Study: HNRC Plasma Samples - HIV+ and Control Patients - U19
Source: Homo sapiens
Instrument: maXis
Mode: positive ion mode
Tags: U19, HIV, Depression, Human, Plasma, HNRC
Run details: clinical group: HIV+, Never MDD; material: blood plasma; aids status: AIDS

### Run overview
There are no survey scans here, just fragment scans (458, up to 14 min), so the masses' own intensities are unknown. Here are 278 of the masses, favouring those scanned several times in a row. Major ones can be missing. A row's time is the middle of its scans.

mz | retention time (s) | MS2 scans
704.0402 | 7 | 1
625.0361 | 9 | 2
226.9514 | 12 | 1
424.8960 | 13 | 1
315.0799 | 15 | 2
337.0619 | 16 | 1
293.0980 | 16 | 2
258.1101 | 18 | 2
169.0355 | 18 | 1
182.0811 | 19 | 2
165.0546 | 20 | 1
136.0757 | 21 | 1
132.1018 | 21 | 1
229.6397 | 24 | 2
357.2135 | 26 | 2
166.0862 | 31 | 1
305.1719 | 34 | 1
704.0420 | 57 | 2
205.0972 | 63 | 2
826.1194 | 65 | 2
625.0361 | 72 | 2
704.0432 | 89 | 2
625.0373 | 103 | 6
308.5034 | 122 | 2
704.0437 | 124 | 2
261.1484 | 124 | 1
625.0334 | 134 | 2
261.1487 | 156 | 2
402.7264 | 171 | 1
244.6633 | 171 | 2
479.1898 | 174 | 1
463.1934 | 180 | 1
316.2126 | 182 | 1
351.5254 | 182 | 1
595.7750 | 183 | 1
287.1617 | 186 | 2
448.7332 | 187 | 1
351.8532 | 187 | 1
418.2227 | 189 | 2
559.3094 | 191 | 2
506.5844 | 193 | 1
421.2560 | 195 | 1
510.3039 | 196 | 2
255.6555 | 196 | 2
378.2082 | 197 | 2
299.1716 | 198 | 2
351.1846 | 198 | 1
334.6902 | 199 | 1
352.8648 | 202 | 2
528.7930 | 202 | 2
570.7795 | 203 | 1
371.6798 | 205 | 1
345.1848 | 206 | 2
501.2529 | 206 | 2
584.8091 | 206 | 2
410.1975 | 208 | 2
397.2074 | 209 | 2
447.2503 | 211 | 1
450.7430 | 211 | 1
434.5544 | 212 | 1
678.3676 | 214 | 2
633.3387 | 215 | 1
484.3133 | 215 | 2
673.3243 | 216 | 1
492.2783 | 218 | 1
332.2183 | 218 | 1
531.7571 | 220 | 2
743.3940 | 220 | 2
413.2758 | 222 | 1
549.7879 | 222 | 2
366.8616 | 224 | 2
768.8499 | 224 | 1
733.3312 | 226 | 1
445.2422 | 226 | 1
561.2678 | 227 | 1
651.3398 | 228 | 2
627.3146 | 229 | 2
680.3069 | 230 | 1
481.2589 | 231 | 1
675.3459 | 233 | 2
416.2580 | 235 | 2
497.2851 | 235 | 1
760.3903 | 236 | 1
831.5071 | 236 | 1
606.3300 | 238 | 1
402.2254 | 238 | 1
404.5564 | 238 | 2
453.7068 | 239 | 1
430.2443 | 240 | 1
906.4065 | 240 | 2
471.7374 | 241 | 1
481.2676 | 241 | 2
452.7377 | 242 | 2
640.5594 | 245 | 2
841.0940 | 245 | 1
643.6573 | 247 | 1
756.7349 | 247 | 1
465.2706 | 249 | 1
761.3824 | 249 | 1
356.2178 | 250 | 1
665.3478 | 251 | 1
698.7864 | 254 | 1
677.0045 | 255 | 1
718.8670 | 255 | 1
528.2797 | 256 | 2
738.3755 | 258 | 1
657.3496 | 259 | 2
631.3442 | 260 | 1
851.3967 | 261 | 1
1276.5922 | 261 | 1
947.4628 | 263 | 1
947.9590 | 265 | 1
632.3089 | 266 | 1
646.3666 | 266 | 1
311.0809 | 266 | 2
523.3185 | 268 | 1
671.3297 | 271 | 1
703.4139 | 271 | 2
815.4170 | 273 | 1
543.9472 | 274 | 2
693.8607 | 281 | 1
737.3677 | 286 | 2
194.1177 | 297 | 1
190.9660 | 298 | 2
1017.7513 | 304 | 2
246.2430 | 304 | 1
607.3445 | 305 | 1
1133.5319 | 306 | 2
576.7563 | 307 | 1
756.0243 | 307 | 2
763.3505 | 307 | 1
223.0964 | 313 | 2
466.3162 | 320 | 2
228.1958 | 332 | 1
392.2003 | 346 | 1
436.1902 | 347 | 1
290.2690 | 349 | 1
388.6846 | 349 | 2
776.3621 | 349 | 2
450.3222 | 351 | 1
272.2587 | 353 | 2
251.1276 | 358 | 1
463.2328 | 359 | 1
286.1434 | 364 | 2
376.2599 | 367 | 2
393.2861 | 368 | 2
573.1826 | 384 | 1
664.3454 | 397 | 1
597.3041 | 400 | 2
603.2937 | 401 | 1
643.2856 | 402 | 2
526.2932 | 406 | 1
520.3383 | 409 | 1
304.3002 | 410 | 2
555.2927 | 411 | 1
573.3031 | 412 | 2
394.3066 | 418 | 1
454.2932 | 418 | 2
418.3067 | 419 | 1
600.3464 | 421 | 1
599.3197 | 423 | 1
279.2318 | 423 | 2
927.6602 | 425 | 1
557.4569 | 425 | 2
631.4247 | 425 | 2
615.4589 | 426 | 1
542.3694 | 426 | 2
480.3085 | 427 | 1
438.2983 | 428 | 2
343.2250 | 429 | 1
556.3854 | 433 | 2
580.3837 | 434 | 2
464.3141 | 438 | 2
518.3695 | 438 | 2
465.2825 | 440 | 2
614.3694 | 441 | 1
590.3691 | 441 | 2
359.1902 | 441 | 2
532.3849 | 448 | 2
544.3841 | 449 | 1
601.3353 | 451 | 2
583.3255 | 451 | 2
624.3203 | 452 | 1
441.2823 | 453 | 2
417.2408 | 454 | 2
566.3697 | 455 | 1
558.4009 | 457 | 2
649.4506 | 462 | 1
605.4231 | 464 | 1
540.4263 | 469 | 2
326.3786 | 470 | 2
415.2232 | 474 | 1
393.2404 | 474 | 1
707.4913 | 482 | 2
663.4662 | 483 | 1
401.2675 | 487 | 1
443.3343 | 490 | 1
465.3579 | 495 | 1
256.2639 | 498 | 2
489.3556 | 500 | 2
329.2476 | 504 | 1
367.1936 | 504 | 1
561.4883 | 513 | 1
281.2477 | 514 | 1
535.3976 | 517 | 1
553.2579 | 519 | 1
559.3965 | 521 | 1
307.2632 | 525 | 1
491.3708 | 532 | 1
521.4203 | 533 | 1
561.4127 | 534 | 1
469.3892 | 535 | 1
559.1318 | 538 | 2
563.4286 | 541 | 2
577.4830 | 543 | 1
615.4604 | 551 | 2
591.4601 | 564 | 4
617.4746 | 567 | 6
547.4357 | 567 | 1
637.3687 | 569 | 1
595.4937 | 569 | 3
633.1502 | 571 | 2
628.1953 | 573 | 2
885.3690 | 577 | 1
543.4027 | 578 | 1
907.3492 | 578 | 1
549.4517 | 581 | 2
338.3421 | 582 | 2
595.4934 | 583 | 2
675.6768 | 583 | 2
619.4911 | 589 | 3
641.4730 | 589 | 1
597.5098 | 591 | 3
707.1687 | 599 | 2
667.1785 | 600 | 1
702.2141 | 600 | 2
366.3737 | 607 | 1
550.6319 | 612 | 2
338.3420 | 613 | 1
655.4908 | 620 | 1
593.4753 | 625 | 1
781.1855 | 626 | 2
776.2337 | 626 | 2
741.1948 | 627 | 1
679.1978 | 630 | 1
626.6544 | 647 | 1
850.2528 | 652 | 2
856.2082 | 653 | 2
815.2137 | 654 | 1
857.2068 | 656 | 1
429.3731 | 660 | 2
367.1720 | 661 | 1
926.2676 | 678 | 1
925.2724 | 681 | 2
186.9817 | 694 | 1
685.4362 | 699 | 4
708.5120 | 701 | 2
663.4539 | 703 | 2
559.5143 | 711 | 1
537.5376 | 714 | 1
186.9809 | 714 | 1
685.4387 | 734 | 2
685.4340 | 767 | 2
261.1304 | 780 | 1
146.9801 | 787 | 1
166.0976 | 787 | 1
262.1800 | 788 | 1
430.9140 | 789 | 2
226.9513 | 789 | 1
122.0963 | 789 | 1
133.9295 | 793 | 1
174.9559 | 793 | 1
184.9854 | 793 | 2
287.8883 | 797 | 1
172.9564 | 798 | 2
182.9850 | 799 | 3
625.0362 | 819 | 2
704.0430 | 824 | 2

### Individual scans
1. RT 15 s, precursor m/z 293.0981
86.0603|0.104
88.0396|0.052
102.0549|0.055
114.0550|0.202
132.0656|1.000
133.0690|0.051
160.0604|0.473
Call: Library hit: EDTA; C10H16N2O8; [M+H]+; O=C(O)CN(CCN(CC(=O)O)CC(=O)O)CC(=O)O. (Carboxylic acids and derivatives)

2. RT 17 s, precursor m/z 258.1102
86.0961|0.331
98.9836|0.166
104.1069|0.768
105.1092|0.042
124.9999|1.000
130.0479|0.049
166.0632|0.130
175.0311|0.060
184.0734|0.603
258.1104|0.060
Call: Glycero-3-phosphocholine, C8H20NO6P, [M+H]+, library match (level 2). SMILES C[N+](C)(C)CCOP(=O)([O-])OCC(O)CO The spectrum does not separate it from LPE O-3:0 (CCCOCC(O)COP(=O)(O)OCCN). Belongs to Glycerophospholipids.

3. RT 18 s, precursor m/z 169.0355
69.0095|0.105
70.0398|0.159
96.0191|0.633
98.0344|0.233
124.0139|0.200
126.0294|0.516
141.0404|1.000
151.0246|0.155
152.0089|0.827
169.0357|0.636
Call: C5H4N4O3, seen as [M+H]+. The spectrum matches Uric acid, O=c1[nH]c(=O)c2[nH]c(=O)[nH]c2[nH]1 (MSI level 2). Belongs to Imidazopyrimidines.

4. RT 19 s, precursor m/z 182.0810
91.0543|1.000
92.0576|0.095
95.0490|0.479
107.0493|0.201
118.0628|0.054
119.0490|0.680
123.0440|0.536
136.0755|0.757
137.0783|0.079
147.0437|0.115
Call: Tyrosine, C9H11NO3, [M+H]+, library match (level 2). SMILES NC(Cc1ccc(O)cc1)C(=O)O. Compound class: Carboxylic acids and derivatives.

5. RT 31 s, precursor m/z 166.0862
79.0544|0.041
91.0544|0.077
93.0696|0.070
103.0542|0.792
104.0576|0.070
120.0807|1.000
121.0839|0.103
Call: [M+H]+ of Phenylalanine (C9H11NO2); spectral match. NC(Cc1ccccc1)C(=O)O Stereochemistry is not determined. Belongs to Organic acids and derivatives > Carboxylic acids and derivatives.

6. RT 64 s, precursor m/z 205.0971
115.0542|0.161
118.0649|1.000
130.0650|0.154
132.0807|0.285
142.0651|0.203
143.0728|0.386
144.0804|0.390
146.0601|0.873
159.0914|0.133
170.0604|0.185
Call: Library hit: Tryptophan; C11H12N2O2; [M+H]+; NC(Cc1c[nH]c2ccccc12)C(=O)O. (Organoheterocyclic compounds / Indoles and derivatives)

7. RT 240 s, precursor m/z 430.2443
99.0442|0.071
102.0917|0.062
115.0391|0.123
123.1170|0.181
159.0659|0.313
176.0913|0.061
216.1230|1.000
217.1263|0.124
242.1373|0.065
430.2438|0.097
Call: [M+H]+ of C21H35NO8, probably COC(=O)CCC(=O)OCCN1C(C)(C)CC(OC(=O)CCC(=O)OC)CC1(C)C. Confidence 0.78. Class: Carboxylic acids and derivatives.
Chance of each structure for C21H35NO8 [M+H]+:
0.78 COC(=O)CCC(=O)OCCN1C(C)(C)CC(OC(=O)CCC(=O)OC)CC1(C)C
0.22 not listed

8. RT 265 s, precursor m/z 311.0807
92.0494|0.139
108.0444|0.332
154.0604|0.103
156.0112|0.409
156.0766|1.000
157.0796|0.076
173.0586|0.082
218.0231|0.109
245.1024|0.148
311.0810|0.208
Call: [M+H]+ of C12H14N4O4S, probably Sulfadimethoxine, COc1cc(NS(=O)(=O)c2ccc(N)cc2)nc(OC)n1. Confidence 0.79. Class: Benzene and substituted derivatives.
Chance of each structure for C12H14N4O4S [M+H]+:
0.79 Sulfadimethoxine, COc1cc(NS(=O)(=O)c2ccc(N)cc2)nc(OC)n1
0.09 sulphamoprine, COc1cc(OC)nc(NS(=O)(=O)c2ccc(N)cc2)n1
0.05 Sulfadoxine, COc1ncnc(NS(=O)(=O)c2ccc(N)cc2)c1OC
0.07 not listed

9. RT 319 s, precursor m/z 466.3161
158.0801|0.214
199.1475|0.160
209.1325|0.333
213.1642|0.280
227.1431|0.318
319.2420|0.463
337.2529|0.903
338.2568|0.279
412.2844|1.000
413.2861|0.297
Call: [M+H]+ of glycocholic acid (C26H43NO6); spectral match. CC(CCC(=O)NCC(=O)O)C1CCC2C3C(O)CC4CC(O)CCC4(C)C3CC(O)C12C. Class: Steroids and steroid derivatives.

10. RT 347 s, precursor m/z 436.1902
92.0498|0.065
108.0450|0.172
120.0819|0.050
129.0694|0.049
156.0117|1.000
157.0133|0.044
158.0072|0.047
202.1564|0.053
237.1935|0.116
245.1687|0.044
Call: [M+H]+ of C21H29N3O5S, probably CC(C)CN(CC(O)C(Cc1ccccc1)NC(=O)O)S(=O)(=O)c1ccc(N)cc1. Confidence 0.73. Class: Benzene and substituted derivatives.
Chance of each structure for C21H29N3O5S [M+H]+:
0.73 CC(C)CN(CC(O)C(Cc1ccccc1)NC(=O)O)S(=O)(=O)c1ccc(N)cc1
0.27 not listed

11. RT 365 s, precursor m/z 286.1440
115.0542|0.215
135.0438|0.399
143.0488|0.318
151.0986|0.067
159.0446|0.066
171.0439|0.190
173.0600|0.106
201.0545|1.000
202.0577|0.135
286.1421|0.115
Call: C17H19NO3, seen as [M+H]+. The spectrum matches Piperine, O=C(C=CC=Cc1ccc2c(c1)OCO2)N1CCCCC1 (MSI level 2). Stereochemistry is not determined. Class: Alkaloids and derivatives.

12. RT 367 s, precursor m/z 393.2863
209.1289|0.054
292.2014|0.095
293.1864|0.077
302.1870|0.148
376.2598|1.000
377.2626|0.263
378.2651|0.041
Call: Neutral losses: NH3 to 376.2598. [M+NH4]+ of C21H33N3O3; best candidate, uncertain: CC(C)(C)C(=O)Nc1cc(NC(=O)C(C)(C)C)cc(NC(=O)C(C)(C)C)c1. Confidence 0.67. Class: Benzene and substituted derivatives.
Chance of each structure for C21H33N3O3 [M+NH4]+:
0.67 CC(C)(C)C(=O)Nc1cc(NC(=O)C(C)(C)C)cc(NC(=O)C(C)(C)C)c1
0.05 N-[3,5-bis(2-methylbutanoylamino)phenyl]-2-methylbutanamide, CCC(C)C(=O)Nc1cc(NC(=O)C(C)CC)cc(NC(=O)C(C)CC)c1
0.28 not listed

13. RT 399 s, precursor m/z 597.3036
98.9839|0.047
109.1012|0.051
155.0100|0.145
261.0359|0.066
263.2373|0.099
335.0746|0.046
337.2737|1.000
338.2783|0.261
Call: Tentatively the lipid LPI 18:2 (C27H49O12P, [M+H]+). Confidence 0.67.

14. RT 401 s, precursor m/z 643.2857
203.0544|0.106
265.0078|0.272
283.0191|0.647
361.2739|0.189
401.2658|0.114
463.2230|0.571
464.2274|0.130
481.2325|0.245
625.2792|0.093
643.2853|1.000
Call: Neutral losses: C6H10O5 to 481.2325, C6H12O6 to 463.2230. Tentatively the lipid LPI 20:4 (C29H49O12P, [M+Na]+). Confidence 0.57.

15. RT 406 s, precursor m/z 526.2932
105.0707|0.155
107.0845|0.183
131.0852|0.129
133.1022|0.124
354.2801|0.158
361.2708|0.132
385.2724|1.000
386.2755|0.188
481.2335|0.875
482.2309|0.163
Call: LPE 22:6, C27H44NO7P, [M+H]+; lysophosphatidylethanolamine by its class-specific fragments. The chain is known only by its carbons and double bonds.

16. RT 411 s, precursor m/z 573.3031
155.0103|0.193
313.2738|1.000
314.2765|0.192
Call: Probably LPI 16:0, C25H49O12P, as [M+H]+. Confidence 0.90.

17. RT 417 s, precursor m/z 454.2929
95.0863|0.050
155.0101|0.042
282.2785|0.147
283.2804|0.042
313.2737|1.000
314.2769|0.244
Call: [M+H]+ of LPE 16:0, C21H44NO7P (rule-based lipid annotation).

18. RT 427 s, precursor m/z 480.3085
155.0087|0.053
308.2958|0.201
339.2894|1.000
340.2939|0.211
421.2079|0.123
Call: LPE 18:1, C23H46NO7P, [M+H]+; lysophosphatidylethanolamine by its class-specific fragments. The chain is known only by its carbons and double bonds.

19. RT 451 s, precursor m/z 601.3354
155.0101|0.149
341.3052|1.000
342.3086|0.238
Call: Probably LPI 18:0, C27H53O12P, as [M+H]+. Confidence 0.78.

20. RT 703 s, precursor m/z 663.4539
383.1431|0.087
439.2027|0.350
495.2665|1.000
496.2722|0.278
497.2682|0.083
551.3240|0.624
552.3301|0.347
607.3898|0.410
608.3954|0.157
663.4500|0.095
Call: [M+H]+, C42H63O4P, CC(C)(C)c1cc(C(C)(C)C)ccc1OP(=O)(Oc1ccc(C(C)(C)C)cc1C(C)(C)C)Oc1ccc(C(C)(C)C)cc1C(C)(C)C, Tris(2,4-di-tert-butylphenyl)phosphate [level 2] Isomers are not excluded. (Organic acids and derivatives / Organic phosphoric acids and derivatives)

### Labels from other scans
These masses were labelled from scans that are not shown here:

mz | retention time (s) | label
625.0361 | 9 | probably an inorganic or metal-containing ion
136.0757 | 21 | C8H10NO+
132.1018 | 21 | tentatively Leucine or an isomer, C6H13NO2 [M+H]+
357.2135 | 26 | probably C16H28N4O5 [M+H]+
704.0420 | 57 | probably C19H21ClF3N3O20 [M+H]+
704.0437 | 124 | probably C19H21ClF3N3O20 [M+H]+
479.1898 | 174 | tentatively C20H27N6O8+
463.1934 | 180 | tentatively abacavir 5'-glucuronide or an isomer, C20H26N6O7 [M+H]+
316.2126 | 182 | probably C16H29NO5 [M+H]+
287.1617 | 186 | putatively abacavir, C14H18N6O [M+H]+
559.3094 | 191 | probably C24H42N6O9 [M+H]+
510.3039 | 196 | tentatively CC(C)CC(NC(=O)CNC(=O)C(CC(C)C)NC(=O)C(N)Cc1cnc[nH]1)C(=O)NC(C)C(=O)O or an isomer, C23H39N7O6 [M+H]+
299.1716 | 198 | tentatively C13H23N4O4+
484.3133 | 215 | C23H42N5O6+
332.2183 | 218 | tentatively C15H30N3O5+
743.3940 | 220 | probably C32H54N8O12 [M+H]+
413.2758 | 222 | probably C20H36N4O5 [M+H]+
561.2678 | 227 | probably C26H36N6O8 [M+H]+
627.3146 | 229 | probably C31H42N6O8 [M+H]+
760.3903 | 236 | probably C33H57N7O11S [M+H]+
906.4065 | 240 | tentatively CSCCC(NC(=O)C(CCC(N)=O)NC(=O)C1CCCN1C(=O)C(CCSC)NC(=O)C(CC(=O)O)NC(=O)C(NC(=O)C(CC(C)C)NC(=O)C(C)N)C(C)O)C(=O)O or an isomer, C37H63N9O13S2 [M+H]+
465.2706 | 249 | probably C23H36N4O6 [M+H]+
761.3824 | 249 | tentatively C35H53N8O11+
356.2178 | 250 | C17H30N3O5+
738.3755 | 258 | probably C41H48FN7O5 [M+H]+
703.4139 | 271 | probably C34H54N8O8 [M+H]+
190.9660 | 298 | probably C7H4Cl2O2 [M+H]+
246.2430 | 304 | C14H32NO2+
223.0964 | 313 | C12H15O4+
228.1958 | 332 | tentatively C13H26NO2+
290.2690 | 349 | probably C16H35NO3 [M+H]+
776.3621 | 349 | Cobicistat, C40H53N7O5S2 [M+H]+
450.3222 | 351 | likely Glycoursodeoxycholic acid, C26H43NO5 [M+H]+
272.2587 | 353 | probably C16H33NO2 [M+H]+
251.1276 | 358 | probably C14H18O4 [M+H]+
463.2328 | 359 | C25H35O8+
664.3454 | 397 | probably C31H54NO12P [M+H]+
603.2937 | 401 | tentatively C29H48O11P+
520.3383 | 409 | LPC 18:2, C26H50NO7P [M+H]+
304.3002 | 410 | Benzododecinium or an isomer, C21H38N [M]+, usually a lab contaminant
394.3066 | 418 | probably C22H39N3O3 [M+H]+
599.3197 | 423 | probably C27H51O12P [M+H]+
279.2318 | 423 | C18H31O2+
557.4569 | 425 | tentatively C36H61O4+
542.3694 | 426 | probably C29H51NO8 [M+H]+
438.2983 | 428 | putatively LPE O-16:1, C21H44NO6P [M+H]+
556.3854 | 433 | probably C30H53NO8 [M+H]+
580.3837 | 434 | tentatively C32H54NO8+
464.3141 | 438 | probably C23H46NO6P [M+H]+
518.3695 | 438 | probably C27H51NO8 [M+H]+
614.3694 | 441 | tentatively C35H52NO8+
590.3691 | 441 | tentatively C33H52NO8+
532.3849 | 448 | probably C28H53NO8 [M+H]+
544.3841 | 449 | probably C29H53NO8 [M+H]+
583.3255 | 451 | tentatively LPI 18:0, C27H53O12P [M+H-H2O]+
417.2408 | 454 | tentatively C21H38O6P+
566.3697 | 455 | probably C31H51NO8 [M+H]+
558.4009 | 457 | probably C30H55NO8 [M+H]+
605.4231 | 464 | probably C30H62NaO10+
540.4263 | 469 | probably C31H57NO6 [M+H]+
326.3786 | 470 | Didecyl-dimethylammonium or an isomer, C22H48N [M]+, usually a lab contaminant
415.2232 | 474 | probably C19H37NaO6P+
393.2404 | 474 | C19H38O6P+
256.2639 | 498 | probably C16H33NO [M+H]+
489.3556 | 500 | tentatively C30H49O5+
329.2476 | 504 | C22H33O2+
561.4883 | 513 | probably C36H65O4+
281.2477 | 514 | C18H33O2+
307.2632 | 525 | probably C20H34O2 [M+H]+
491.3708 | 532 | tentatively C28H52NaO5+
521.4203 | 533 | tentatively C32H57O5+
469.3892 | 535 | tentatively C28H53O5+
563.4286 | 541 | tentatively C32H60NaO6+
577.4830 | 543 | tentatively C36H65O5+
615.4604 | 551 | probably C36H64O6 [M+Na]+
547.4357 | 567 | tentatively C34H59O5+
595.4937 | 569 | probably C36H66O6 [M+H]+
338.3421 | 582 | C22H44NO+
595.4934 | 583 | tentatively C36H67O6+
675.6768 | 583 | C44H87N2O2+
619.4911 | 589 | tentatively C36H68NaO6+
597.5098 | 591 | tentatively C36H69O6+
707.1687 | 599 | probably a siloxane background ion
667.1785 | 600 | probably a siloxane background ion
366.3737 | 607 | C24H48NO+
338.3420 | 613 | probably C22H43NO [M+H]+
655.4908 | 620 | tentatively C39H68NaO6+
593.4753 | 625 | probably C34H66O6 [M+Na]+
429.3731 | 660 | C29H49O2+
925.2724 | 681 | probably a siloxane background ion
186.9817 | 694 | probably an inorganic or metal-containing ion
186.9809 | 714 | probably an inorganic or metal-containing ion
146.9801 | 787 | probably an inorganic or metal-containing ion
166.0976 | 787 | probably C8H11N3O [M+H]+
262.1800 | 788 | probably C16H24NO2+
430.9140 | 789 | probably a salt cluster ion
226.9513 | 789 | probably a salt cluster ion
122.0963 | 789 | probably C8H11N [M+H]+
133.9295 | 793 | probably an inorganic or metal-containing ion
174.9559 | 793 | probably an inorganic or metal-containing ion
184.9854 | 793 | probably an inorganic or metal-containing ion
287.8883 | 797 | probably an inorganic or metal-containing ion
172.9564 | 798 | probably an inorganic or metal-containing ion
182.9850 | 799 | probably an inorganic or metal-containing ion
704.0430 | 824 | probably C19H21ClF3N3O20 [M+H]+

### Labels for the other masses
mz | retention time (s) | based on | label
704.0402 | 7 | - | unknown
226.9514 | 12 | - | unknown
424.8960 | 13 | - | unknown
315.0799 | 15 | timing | probably [M+Na]+ of the molecule that gives 293.0980 (putatively EDTA), usually a lab contaminant
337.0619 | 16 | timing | probably [M+2Na-H]+ of the molecule that gives 293.0980 (putatively EDTA), usually a lab contaminant
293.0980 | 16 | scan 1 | putatively EDTA, C10H16N2O8 [M+H]+, usually a lab contaminant
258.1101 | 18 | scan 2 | putatively Glycero-3-phosphocholine or an isomer, C8H20NO6P [M+H]+
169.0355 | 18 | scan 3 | putatively Uric acid, C5H4N4O3 [M+H]+
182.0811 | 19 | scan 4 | putatively Tyrosine, C9H11NO3 [M+H]+
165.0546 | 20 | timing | probably [M+H-NH3]+ of the molecule that gives 182.0811 (putatively Tyrosine)
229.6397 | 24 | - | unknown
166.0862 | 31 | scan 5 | putatively Phenylalanine, C9H11NO2 [M+H]+
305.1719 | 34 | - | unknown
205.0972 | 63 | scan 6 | putatively Tryptophan, C11H12N2O2 [M+H]+
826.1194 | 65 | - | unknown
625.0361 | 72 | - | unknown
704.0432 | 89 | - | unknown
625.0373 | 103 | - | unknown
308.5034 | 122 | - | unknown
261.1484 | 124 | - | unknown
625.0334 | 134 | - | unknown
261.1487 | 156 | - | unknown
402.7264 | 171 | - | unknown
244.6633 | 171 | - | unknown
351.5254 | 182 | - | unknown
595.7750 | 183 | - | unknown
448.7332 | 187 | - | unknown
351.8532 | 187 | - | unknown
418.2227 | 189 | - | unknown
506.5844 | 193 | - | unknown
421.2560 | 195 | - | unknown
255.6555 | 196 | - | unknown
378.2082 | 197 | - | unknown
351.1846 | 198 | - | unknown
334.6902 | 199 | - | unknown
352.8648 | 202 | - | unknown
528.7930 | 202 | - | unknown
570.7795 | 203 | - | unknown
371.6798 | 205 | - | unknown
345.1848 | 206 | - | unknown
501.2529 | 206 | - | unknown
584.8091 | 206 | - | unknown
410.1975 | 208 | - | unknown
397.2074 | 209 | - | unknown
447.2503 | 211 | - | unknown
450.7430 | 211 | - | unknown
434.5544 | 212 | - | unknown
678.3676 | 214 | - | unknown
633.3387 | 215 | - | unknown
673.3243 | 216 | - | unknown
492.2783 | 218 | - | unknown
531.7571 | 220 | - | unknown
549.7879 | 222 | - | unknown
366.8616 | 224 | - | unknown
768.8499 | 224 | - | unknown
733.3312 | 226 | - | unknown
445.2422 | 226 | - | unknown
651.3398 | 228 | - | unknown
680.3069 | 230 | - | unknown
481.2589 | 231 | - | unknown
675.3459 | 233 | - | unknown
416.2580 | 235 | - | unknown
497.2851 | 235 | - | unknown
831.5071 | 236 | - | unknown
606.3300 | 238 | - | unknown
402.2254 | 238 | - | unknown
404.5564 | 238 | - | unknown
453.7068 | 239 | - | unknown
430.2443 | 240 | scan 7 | likely COC(=O)CCC(=O)OCCN1C(C)(C)CC(OC(=O)CCC(=O)OC)CC1(C)C, C21H35NO8 [M+H]+, usually a lab contaminant
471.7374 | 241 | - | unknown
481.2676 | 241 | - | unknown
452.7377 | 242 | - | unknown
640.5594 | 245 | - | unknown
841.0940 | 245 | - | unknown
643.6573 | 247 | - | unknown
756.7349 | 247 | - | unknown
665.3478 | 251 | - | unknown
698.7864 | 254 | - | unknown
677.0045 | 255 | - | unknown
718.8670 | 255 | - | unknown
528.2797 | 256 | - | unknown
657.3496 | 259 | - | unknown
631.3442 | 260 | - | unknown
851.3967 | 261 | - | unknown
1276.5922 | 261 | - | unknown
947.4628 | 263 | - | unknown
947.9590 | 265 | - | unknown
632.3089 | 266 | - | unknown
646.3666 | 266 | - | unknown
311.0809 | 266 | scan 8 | likely Sulfadimethoxine, C12H14N4O4S [M+H]+, often an added standard
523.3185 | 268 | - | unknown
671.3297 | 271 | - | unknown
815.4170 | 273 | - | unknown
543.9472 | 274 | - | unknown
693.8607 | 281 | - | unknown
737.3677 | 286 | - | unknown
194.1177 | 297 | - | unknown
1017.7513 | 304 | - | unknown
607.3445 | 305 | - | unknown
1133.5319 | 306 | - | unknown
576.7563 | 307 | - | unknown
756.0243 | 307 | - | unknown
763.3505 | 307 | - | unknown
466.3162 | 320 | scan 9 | putatively glycocholic acid, C26H43NO6 [M+H]+
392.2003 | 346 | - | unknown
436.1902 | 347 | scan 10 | likely CC(C)CN(CC(O)C(Cc1ccccc1)NC(=O)O)S(=O)(=O)c1ccc(N)cc1, C21H29N3O5S [M+H]+
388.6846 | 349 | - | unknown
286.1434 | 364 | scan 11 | putatively Piperine, C17H19NO3 [M+H]+
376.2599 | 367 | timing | probably [M+H]+ of the molecule that gives 393.2861 (C21H33N3O3), usually a lab contaminant
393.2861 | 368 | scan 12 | tentatively CC(C)(C)C(=O)Nc1cc(NC(=O)C(C)(C)C)cc(NC(=O)C(C)(C)C)c1, C21H33N3O3 [M+NH4]+, usually a lab contaminant
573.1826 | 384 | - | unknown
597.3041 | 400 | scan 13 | tentatively LPI 18:2, C27H49O12P [M+H]+
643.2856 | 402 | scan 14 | tentatively LPI 20:4, C29H49O12P [M+Na]+
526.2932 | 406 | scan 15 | LPE 22:6, C27H44NO7P [M+H]+
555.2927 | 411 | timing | probably [M+H-H2O]+ of the molecule that gives 573.3031 (likely LPI 16:0)
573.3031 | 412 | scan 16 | likely LPI 16:0, C25H49O12P [M+H]+
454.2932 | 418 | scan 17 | LPE 16:0, C21H44NO7P [M+H]+
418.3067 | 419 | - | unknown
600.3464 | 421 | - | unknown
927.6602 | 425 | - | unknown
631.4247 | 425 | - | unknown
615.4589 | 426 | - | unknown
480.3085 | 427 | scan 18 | LPE 18:1, C23H46NO7P [M+H]+
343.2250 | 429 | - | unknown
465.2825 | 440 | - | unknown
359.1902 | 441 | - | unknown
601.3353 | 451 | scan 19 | likely LPI 18:0, C27H53O12P [M+H]+
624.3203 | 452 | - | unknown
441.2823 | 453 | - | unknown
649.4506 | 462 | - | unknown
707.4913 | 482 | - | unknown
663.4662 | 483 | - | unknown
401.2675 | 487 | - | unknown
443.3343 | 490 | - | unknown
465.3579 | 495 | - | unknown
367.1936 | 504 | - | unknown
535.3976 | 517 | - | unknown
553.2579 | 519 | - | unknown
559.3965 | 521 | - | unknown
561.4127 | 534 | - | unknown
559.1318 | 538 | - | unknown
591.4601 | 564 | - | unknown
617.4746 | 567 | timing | probably [M+Na]+ of the molecule that gives 595.4937 (C36H66O6)
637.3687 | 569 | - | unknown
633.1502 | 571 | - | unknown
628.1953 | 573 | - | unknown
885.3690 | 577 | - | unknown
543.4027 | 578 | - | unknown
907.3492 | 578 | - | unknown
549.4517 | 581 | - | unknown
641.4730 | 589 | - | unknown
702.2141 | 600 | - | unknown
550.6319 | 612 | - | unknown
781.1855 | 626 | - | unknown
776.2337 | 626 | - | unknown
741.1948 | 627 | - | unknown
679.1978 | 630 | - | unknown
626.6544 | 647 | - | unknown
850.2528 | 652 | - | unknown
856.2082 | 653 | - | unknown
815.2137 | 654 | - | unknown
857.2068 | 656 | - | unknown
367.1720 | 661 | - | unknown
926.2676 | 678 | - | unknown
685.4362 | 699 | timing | probably [M+Na]+ of the molecule that gives 663.4539 (putatively Tris(2,4-di-tert-butylphenyl)phosphate), usually a lab contaminant
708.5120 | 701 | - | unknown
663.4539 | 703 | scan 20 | putatively Tris(2,4-di-tert-butylphenyl)phosphate, C42H63O4P [M+H]+, usually a lab contaminant
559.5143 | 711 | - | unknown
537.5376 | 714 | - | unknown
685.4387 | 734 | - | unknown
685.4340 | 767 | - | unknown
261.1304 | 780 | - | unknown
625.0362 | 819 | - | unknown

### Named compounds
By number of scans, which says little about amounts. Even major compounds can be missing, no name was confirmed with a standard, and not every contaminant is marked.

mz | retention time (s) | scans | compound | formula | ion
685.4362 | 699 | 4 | putatively Tris(2,4-di-tert-butylphenyl)phosphate, usually a lab contaminant | C42H63O4P | probably [M+Na]+
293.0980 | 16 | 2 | putatively EDTA, usually a lab contaminant | C10H16N2O8 | [M+H]+
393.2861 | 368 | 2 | tentatively CC(C)(C)C(=O)Nc1cc(NC(=O)C(C)(C)C)cc(NC(=O)C(C)(C)C)c1, usually a lab contaminant | C21H33N3O3 | [M+NH4]+
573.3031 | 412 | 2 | likely LPI 16:0 | C25H49O12P | [M+H]+
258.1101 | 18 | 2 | putatively Glycero-3-phosphocholine or an isomer | C8H20NO6P | [M+H]+
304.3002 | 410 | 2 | Benzododecinium or an isomer, usually a lab contaminant | C21H38N | [M]+
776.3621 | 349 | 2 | Cobicistat | C40H53N7O5S2 | [M+H]+
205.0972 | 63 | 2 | putatively Tryptophan | C11H12N2O2 | [M+H]+
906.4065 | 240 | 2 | tentatively CSCCC(NC(=O)C(CCC(N)=O)NC(=O)C1CCCN1C(=O)C(CCSC)NC(=O)C(CC(=O)O)NC(=O)C(NC(=O)C(CC(C)C)NC(=O)C(C)N)C(C)O)C(=O)O or an isomer | C37H63N9O13S2 | [M+H]+
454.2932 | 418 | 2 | LPE 16:0 | C21H44NO7P | [M+H]+
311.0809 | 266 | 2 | likely Sulfadimethoxine, often an added standard | C12H14N4O4S | [M+H]+
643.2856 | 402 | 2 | tentatively LPI 20:4 | C29H49O12P | [M+Na]+
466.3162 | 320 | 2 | putatively glycocholic acid | C26H43NO6 | [M+H]+
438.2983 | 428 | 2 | putatively LPE O-16:1 | C21H44NO6P | [M+H]+
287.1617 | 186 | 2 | putatively abacavir | C14H18N6O | [M+H]+
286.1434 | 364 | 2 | putatively Piperine | C17H19NO3 | [M+H]+
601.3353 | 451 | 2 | likely LPI 18:0 | C27H53O12P | [M+H]+
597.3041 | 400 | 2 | tentatively LPI 18:2 | C27H49O12P | [M+H]+
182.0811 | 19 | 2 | putatively Tyrosine | C9H11NO3 | [M+H]+
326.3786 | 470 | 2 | Didecyl-dimethylammonium or an isomer, usually a lab contaminant | C22H48N | [M]+
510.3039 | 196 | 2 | tentatively CC(C)CC(NC(=O)CNC(=O)C(CC(C)C)NC(=O)C(N)Cc1cnc[nH]1)C(=O)NC(C)C(=O)O or an isomer | C23H39N7O6 | [M+H]+
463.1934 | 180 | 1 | tentatively abacavir 5'-glucuronide or an isomer | C20H26N6O7 | [M+H]+
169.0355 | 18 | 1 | putatively Uric acid | C5H4N4O3 | [M+H]+
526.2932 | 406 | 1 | LPE 22:6 | C27H44NO7P | [M+H]+
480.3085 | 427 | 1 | LPE 18:1 | C23H46NO7P | [M+H]+
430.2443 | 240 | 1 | likely COC(=O)CCC(=O)OCCN1C(C)(C)CC(OC(=O)CCC(=O)OC)CC1(C)C, usually a lab contaminant | C21H35NO8 | [M+H]+
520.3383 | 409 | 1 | LPC 18:2 | C26H50NO7P | [M+H]+
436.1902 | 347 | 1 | likely CC(C)CN(CC(O)C(Cc1ccccc1)NC(=O)O)S(=O)(=O)c1ccc(N)cc1 | C21H29N3O5S | [M+H]+
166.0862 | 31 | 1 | putatively Phenylalanine | C9H11NO2 | [M+H]+
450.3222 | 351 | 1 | likely Glycoursodeoxycholic acid | C26H43NO5 | [M+H]+
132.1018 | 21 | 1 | tentatively Leucine or an isomer | C6H13NO2 | [M+H]+